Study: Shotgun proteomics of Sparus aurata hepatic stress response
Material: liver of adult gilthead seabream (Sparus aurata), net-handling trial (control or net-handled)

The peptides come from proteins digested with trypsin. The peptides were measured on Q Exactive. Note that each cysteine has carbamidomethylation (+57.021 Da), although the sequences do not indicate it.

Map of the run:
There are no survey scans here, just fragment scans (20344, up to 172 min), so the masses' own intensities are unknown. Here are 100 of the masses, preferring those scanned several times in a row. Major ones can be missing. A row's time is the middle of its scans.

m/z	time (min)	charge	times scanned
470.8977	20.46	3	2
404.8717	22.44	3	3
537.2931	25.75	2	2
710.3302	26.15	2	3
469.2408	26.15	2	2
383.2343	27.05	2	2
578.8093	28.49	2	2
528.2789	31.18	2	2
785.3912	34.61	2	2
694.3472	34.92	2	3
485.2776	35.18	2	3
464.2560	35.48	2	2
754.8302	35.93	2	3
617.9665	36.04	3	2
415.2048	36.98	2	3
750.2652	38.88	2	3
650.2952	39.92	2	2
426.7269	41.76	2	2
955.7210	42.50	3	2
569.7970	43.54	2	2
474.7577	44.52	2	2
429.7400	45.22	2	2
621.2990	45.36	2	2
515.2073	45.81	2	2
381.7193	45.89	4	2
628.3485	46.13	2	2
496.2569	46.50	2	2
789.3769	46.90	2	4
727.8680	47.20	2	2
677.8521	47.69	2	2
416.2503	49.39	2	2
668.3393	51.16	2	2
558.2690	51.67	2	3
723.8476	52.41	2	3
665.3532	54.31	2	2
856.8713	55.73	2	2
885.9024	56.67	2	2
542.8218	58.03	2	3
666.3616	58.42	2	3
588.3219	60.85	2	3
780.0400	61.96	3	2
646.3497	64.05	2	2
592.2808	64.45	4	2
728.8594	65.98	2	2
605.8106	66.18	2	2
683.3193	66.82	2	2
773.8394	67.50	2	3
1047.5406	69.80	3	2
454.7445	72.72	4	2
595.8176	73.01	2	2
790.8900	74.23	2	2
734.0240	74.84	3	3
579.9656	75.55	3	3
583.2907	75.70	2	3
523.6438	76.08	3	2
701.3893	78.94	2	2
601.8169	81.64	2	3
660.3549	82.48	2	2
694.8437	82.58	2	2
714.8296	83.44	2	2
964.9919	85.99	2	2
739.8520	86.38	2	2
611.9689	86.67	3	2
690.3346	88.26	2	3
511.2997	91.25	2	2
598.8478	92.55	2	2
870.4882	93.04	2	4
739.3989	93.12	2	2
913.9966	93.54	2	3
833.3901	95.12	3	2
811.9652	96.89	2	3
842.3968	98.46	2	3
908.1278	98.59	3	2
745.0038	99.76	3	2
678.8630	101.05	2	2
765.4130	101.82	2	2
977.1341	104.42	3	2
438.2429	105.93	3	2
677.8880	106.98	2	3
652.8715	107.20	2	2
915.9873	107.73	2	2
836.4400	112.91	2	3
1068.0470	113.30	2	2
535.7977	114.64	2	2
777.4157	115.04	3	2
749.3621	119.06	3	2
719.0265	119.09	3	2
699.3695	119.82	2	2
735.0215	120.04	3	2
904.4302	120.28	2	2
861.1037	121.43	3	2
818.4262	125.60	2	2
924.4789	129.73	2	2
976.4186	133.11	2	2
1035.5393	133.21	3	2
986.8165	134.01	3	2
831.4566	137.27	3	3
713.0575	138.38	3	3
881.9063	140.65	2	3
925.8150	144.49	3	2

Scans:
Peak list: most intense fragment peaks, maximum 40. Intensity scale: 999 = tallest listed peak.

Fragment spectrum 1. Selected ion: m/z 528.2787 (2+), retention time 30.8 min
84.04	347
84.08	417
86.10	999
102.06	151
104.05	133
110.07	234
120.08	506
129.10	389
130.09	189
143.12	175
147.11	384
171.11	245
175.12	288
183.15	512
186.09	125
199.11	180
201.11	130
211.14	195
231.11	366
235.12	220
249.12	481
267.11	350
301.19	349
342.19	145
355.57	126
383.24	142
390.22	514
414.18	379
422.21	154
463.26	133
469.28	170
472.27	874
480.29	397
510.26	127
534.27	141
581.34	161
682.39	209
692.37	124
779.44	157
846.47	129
Interpretation: EFPTTPHVK
Certainty: high
Interpreted peaks:
y7^2+ 390.22
Imm-F 120.08
a2 249.12
Imm-K-NH3 84.08
y4 480.29
y1-H2O 129.10
y1 147.11
Imm-E-H2O 84.04
Imm-H 110.07
y6 682.39
y1-NH3 130.09
y5 581.34
y7 779.44
a1 102.06
y3 383.24
int. PTTPH 534.27
y4-NH3 463.26

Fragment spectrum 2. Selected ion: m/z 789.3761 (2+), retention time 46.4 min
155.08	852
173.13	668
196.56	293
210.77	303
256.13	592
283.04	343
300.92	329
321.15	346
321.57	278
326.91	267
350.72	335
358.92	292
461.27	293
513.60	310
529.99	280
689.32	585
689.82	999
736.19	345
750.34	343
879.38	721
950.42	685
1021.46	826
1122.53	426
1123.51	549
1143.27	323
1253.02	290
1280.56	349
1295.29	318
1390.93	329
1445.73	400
Interpretation: SLPGTTAAECESNLK
Certainty: high
Interpreted peaks:
y9 1021.46
y7 879.38
y8 950.42
a2 173.13
int. PGT 256.13
y13^2+ 689.32
y12 1280.56
y6 750.34
y4 461.27

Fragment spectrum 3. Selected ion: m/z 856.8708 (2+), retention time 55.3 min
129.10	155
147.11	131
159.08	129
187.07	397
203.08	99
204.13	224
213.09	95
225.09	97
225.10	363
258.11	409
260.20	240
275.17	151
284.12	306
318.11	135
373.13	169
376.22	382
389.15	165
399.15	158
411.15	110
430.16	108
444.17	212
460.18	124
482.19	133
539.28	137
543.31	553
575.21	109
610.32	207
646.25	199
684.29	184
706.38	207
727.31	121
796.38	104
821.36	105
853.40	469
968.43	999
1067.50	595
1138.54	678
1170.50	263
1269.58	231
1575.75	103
Interpretation: GEADAMAVDGGEAYTAGK
Certainty: fairly high
Interpreted peaks:
y10 968.43
y12 1138.54
y11 1067.50
y9 853.40
b3 258.11
b2 187.07
y4 376.22
y13 1269.58
y2 204.13
b5 444.17
y6 610.32
b7 646.25
b4 373.13
int. ADAM 389.15
y1-H2O 129.10
y3 275.17
y5 539.28
int. DAM 318.11
y1 147.11
a2 159.08
b8-H2O 727.31
b6 575.21
y8 796.38
int. AM 203.08
Probably co-isolated: HSSSVADHWYPADLK [z=2] - b2 225.10, y2 260.20, y5 543.31, b7 684.29, y6 706.38, b8 821.36, b10 1170.50, y14 1575.75

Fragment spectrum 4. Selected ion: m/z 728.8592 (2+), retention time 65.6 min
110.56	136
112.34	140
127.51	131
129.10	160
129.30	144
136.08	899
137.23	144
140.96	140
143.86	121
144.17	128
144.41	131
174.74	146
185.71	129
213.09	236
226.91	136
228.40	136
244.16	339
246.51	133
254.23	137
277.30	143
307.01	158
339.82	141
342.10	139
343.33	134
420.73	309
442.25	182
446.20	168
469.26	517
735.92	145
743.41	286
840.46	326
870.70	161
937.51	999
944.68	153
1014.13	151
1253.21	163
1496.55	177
Interpretation: GSYPDPPPSAPFPK
Certainty: fairly high
Interpreted peaks:
y9 937.51
Imm-Y 136.08
y9^2+ 469.26
y2 244.16
y8 840.46
y8^2+ 420.73
y7 743.41
int. PD 213.09
y1-H2O 129.10

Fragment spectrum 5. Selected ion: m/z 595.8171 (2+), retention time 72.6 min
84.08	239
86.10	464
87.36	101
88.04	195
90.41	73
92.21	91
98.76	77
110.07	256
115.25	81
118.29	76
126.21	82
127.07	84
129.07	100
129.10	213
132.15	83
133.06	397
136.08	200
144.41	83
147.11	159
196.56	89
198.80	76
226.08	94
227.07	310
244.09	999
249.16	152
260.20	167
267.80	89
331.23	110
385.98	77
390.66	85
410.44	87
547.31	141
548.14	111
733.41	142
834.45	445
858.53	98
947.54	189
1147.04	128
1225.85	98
Interpretation: DQLTSVSEALK
Certainty: high
Interpreted peaks:
b2 244.09
Imm-L/I 86.10
y8 834.45
b2-NH3 227.07
Imm-K-NH3 84.08
y1-H2O 129.10
a1 88.04
y9 947.54
y2 260.20
y1 147.11
y7 733.41
y5 547.31
y3 331.23
b2-H2O 226.08

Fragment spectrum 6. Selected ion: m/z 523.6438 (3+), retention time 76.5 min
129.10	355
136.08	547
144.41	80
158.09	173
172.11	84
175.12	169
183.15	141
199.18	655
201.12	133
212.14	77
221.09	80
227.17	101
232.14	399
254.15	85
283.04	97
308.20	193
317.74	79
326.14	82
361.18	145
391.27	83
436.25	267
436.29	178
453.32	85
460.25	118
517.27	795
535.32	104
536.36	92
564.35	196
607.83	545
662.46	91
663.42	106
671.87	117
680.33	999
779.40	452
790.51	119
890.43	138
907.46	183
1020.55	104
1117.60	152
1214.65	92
Interpretation: LIKPPIQVYGVEGR
Certainty: high
Interpreted peaks:
y6 680.33
y5 517.27
a2 199.18
Imm-Y 136.08
y11^2+ 607.83
y7 779.40
y2 232.14
int. PPIQ 436.25
int. PPI 308.20
y8 907.46
b8-H2O^2+ 436.29
y1-NH3 158.09
y1 175.12
y10 1117.60
y3 361.18
y8-NH3 890.43
b7 790.51
y4 460.25
y12^2+ 671.87
int. PPIQV 535.32
y9 1020.55
b2 227.17
y11 1214.65
b6 662.46
int. YG 221.09

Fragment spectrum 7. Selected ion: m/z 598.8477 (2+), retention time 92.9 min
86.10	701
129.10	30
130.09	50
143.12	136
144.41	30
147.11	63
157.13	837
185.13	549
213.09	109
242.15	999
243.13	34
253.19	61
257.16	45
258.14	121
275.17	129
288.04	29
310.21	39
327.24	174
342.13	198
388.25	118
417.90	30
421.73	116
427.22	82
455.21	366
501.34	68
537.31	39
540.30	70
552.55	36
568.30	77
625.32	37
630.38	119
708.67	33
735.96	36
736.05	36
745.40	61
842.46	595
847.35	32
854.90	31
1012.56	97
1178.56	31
Interpretation: AIGLPDELIQK
Certainty: high
Interpreted peaks:
b3 242.15
a2 157.13
Imm-L/I 86.10
y7 842.46
b2 185.13
int. LPDE 455.21
int. PDE 342.13
y2 275.17
y2-NH3 258.14
y5 630.38
y3 388.25
y7^2+ 421.73
int. PD 213.09
y9 1012.56
int. PDELI 568.30
y4 501.34
y1 147.11
y6 745.40
y1-NH3 130.09
y2-H2O 257.16
int. EL 243.13
y1-H2O 129.10

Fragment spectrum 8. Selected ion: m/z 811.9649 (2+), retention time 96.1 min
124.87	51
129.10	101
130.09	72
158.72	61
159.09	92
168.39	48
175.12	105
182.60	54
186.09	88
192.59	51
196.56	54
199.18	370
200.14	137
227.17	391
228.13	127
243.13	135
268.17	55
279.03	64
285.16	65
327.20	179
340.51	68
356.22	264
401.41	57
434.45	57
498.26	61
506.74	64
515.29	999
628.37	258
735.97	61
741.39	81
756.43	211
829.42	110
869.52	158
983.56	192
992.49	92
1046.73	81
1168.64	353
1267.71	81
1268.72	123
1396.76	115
Interpretation: IIEVGQNLQIPSGVR
Certainty: high
Interpreted peaks:
y5 515.29
b2 227.17
a2 199.18
y11 1168.64
b3 356.22
y6 628.37
y7 756.43
y9 983.56
y8 869.52
int. NL-CO 200.14
int. IE 243.13
int. NL 228.13
y12 isotope 1268.72
y13 1396.76
y1 175.12
int. GQ 186.09
y12 1267.71
int. VGQ 285.16
y5-NH3 498.26

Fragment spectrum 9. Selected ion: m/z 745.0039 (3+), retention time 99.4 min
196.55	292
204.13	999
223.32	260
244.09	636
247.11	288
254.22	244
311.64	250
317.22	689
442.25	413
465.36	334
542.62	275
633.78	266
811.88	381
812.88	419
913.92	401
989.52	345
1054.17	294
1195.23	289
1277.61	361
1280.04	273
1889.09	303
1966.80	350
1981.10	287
Interpretation: GGEYGFGAAFDGDGDRNMVLGK
Certainty: fairly high
Interpreted peaks:
y2 204.13
y3 317.22
b3 244.09
y18^2+ 913.92
y16^2+ 811.88
y9 989.52

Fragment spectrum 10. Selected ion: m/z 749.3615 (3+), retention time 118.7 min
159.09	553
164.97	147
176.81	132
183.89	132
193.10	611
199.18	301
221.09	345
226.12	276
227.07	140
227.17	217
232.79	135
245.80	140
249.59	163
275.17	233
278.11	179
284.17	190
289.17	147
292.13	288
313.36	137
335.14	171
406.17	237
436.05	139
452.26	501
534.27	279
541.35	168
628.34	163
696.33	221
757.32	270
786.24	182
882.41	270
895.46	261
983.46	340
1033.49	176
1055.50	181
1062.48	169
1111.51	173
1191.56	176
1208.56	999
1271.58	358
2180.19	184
Interpretation: GYIWNYGAIPQTWEDPAHK
Certainty: fairly high
Interpreted peaks:
y10 1208.56
a2 193.10
Imm-W 159.09
y4 452.26
b2 221.09
y8 983.46
int. YGA 292.13
int. PQ 226.12
y7 882.41
int. PQTWED 757.32
int. NYGA 406.17
y6 696.33
y2 284.17
int. NY 278.11
y10-NH3 1191.56
y9 1111.51
int. NYG 335.14

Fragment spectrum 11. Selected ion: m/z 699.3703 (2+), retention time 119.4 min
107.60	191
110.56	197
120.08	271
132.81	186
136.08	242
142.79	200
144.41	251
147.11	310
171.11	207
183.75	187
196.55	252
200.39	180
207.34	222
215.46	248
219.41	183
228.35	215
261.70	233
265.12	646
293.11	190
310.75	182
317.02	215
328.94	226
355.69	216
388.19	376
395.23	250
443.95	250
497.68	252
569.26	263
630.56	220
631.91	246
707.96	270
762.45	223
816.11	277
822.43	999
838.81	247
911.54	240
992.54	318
Interpretation: EYLGIGGLAEFTK
Certainty: fairly high
Interpreted peaks:
y8 822.43
a2 265.12
b3-H2O 388.19
y10 992.54
y1 147.11
Imm-F 120.08
y3 395.23
Imm-Y 136.08
b2 293.11

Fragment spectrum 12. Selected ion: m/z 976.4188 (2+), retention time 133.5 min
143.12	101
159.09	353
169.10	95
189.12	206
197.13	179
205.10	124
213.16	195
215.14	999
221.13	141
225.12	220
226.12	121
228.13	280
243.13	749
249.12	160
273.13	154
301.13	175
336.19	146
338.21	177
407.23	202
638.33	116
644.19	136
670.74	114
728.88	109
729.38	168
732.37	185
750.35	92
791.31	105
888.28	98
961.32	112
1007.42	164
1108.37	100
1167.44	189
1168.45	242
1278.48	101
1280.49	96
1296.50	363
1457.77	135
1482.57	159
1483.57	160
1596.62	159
Interpretation: ELLNWECCDHASTFGL
Certainty: high
Interpreted peaks:
a2 215.14
b2 243.13
y11 1296.50
Imm-W 159.09
int. LN 228.13
b2-H2O 225.12
y2 189.12
y7 732.37
b3-H2O 338.21
int. NW 301.13
y9 1007.42
y12 isotope 1483.57
int. TF 249.12
y12 1482.57
y13 1596.62
int. NW-CO 273.13
y3 336.19
int. TF-CO 221.13
int. FG 205.10
b5-H2O 638.33
y11-H2O 1278.48

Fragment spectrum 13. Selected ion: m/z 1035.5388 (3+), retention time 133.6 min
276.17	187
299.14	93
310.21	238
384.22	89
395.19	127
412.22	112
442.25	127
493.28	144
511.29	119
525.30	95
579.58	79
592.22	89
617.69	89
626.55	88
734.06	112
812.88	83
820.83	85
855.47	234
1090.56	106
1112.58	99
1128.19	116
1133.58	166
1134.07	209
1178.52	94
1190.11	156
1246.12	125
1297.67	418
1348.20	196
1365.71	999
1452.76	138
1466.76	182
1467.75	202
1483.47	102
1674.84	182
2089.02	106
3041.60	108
Interpretation: NSPLVSQLSLYDIAHTPGVAADLSHIETR
Certainty: fairly high
Interpreted peaks:
y13 1365.71
y24^2+ 1297.67
int. PLV 310.21
y7 855.47
y14 isotope 1467.75
y2 276.17
y14 1466.76
y16 1674.84
y21^2+ 1133.58
y22^2+ 1190.11
b5-H2O 493.28
b4-NH3 395.19
b5 511.29
b4 412.22
y10 1112.58
int. PLVSQ 525.30
b3 299.14
a4 384.22

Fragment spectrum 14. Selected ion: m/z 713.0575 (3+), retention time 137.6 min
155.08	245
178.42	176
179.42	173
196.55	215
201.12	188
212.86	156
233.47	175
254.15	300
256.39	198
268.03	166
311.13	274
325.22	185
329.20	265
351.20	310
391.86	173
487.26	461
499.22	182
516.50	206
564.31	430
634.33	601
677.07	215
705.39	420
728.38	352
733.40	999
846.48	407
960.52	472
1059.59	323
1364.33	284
Interpretation: LMQQAGVPPGVVNIVFGTGPR
Certainty: fairly high
Interpreted peaks:
y7 733.40
y6 634.33
y9 960.52
y5 487.26
int. PPGVVN 564.31
y14^2+ 705.39
y8 846.48
b7 728.38
y10 1059.59
int. GVPP 351.20
int. GVP 254.15
y3 329.20
int. PG 155.08

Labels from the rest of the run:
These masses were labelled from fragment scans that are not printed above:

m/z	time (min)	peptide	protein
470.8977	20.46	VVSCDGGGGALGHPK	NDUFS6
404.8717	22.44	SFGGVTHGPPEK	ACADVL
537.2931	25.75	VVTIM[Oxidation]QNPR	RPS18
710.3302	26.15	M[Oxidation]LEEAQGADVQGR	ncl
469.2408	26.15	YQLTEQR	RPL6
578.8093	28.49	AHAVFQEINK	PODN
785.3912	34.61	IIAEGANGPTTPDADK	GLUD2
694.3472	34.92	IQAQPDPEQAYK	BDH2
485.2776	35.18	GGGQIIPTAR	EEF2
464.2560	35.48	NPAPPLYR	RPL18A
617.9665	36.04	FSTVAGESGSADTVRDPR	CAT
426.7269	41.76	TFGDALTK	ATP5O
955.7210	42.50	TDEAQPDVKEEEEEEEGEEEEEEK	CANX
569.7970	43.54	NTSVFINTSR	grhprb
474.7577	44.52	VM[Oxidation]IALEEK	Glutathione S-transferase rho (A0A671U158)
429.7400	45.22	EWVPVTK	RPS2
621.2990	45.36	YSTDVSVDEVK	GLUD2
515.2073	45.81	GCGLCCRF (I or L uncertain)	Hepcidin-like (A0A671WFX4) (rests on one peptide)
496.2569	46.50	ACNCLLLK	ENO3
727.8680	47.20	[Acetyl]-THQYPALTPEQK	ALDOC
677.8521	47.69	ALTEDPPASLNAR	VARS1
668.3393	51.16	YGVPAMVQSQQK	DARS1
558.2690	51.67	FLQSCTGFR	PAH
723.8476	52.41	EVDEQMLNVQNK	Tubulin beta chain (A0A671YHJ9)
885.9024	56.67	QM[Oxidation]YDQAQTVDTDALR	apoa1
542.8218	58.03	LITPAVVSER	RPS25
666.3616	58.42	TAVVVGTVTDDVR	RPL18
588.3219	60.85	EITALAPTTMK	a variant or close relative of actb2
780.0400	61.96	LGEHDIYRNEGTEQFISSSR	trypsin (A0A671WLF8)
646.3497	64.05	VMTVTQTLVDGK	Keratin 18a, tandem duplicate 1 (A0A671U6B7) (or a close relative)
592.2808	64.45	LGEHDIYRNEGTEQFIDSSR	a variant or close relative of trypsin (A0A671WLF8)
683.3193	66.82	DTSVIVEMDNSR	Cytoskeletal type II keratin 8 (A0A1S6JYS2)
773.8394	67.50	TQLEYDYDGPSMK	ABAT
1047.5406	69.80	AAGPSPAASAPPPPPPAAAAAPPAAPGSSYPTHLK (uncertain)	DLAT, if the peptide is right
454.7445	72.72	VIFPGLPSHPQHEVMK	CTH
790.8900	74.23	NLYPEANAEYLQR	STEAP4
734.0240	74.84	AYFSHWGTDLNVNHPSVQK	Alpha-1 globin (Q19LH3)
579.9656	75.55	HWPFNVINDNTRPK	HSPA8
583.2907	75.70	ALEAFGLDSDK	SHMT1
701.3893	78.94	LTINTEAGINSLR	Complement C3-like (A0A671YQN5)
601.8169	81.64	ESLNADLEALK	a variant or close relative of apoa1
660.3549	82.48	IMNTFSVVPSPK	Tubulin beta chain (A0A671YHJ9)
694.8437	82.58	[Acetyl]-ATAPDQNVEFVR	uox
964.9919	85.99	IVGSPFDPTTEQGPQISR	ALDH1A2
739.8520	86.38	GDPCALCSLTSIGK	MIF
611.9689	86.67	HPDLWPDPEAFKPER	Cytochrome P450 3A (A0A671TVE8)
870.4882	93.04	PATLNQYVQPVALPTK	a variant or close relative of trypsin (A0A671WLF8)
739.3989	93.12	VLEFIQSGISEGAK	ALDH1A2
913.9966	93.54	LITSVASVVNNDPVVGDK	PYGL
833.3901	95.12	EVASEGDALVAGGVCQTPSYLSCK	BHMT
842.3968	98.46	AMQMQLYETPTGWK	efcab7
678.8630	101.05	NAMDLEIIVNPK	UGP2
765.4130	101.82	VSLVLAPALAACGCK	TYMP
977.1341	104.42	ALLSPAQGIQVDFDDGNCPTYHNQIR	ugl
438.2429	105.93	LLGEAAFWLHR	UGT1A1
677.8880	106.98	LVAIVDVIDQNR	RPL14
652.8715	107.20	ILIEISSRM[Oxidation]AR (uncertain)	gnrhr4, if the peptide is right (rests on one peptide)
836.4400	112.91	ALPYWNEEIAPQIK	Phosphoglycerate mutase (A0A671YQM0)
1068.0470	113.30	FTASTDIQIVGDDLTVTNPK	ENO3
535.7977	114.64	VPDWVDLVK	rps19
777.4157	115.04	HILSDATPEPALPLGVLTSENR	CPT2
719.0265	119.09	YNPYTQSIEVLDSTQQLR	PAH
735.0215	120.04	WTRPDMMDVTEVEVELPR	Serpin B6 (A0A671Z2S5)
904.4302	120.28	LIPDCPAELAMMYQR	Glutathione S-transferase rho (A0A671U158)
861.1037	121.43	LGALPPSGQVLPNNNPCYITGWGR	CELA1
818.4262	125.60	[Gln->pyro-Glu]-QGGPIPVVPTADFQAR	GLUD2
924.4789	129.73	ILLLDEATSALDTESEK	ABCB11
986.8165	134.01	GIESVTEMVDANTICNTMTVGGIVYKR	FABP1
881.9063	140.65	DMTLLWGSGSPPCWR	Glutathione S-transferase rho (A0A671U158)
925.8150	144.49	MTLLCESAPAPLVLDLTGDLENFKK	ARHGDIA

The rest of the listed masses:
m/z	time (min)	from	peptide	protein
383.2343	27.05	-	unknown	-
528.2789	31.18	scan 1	EFPTTPHVK	UGP2
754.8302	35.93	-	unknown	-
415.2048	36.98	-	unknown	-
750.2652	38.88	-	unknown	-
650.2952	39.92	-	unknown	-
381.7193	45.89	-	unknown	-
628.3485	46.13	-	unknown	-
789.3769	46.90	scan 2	SLPGTTAAECESNLK	EIF4E3
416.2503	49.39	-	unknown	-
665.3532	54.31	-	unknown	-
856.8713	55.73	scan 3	GEADAMAVDGGEAYTAGK	Serotransferrin (F2YLA1)
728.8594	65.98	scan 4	GSYPDPPPSAPFPK	GALC
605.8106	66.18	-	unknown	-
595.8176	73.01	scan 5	DQLTSVSEALK	CLEC10A
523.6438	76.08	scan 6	LIKPPIQVYGVEGR	ATP5O
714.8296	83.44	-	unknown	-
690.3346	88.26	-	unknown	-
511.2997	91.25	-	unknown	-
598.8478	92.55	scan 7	AIGLPDELIQK	FABP1
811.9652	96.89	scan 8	IIEVGQNLQIPSGVR	DPYS
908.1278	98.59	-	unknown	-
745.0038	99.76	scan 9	GGEYGFGAAFDGDGDRNMVLGK	efcab7
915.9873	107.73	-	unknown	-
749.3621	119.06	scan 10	GYIWNYGAIPQTWEDPAHK	PPA1
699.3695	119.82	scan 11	EYLGIGGLAEFTK	GOT2
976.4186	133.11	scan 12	ELLNWECCDHASTFGL	NME4
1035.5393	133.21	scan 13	NSPLVSQLSLYDIAHTPGVAADLSHIETR	MDH2
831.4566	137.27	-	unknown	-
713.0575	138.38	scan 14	LMQQAGVPPGVVNIVFGTGPR	ALDH8A1

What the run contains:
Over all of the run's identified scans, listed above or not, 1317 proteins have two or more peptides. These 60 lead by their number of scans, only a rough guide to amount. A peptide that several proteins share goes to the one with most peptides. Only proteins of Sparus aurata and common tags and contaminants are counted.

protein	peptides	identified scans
Fatty acid-binding protein, liver-type (Q4QY75)	15	206
Actin gamma 1 (actb2, A0A671WC55)	27	135
Ba1 globin, like (HBE1, A0A671UR14)	14	134
Fructose-bisphosphate aldolase B (aldob, P53447)	30	122
Alpha-1,4 glucan phosphorylase (PYGL, A0A671WEA0)	50	118
Cytoskeletal type II keratin 8 (A0A1S6JYS2)	40	102
Myosin-9 (MYH9, A0A671YF98)	71	91
Betaine homocysteine methyltransferase (BHMT, Q1KMD2)	23	91
Beta-enolase (ENO3, A0A671TWN1)	18	88
Elongation factor 1-alpha (LOC115578802, A0A671YVJ2)	21	85
phosphoenolpyruvate carboxykinase (GTP) (LOC115570473, A0A671VLK4)	35	80
Soluble scavenger receptor cysteine-rich domain-containing protein SSC5D (LOC115573554, A0A671VY82)	49	78
Pyruvate carboxylase (PC, A0A671YZ76)	50	77
Keratin 15 (krt94, A0A671TYG4)	27	77
trypsin (LOC115566653, A0A671WLF8)	20	74
Uncharacterized oxidoreductase YjmC-like (LOC115587339, A0A671UD72)	19	69
ATP synthase subunit beta (ATP5F1B, A0A671YXY2)	26	67
Protein disulfide-isomerase (P4HB, A0A671TLY7)	30	63
Methanethiol oxidase (SELENBP1, A0A671U4Y0)	25	63
glutathione transferase (gstt1a, A0A671X715)	13	63
Glutathione S-transferase rho (LOC115579343, A0A671U158)	14	59
Keratin 18a, tandem duplicate 1 (LOC115585319, A0A671U6B7)	32	58
Elongation factor 2 (EEF2, A0A671UK57)	34	55
Isocitrate dehydrogenase [NADP] (IDH1, A0A671YFF8)	23	55
Aldehyde dehydrogenase 1 family member L1 (ALDH1L1, A0A671UEE5)	32	54
Spectrin alpha chain, non-erythrocytic 1 (SPTAN1, A0A671Y1K4)	49	53
Ribosome binding protein 1a (RRBP1, A0A671YV38)	36	53
Phenylalanine-4-hydroxylase (PAH, A0A671WT04)	30	52
Tubulin beta chain (A0A671YHJ9)	19	52
ATP synthase subunit alpha (ATP5F1A, A0A671TQ15)	25	51
Serotransferrin (Tf, F2YLA1)	29	48
Catalase (CAT, M9P0A8)	23	47
Clathrin heavy chain (cltca, A0A671V0B5)	38	46
Protein disulfide-isomerase (PDIA3, A0A671XUZ4)	28	46
aldehyde dehydrogenase (NAD(+)) (ALDH2, A0A671XID6)	25	46
Glyceraldehyde-3-phosphate dehydrogenase (GAPDH, A0A671WIK2)	17	45
Complement C3-like (LOC115582874, A0A671YQN5)	39	44
Glycogen debranching enzyme (AGL, A0A671UB96)	34	43
Cytoplasmic aconitate hydratase (ACO1, A0A671UBD4)	31	43
Endoplasmic reticulum chaperone BIP (HSPA5, A0A671V0X6)	25	43
Formimidoyltransferase-cyclodeaminase (FTCD, A0A671YZ77)	22	43
UTP--glucose-1-phosphate uridylyltransferase (UGP2, A0A671WT44)	21	43
adenosylhomocysteinase (AHCY, A0A671UQ44)	16	43
Uricase (uox, A0A671YRD6)	20	42
Tubulin alpha chain (TUBA4A, A0A671YEZ2)	24	41
Serine hydroxymethyltransferase (SHMT1, A0A671WIA5)	23	41
4-hydroxyphenylpyruvate dioxygenase (hpda, A0A671TRB6)	20	41
Bifunctional purine biosynthesis protein ATIC (ATIC, A0A671WYC6)	25	40
Heat shock protein 8 (HSPA8, A0A671U983)	20	40
Cellular retinoic acid-binding protein 1 (H-FABP, M9P0N9)	12	40
Alanine--glyoxylate aminotransferase (AGXT, A0A671UVS9)	16	39
Endoplasmin (HSP90B1, A0A671XH81)	32	38
Phosphoglucomutase 1 (efcab7, A0A671W698)	23	38
Apolipoprotein A-I (apoa1, O42175)	19	38
Staphylococcal nuclease domain-containing protein (SND1, A0A671Z3A8)	26	36
4-aminobutyrate aminotransferase, mitochondrial (ABAT, A0A671UYV3)	21	36
IQ motif containing GTPase activating protein 2 (IQGAP2, A0A671TM12)	30	35
Transketolase (TKTL2, A0A671UQV0)	25	35
Carboxylesterase type B domain-containing protein (A0A671U713)	20	35
Urocanate hydratase (UROC1, A0A671VXR9)	18	35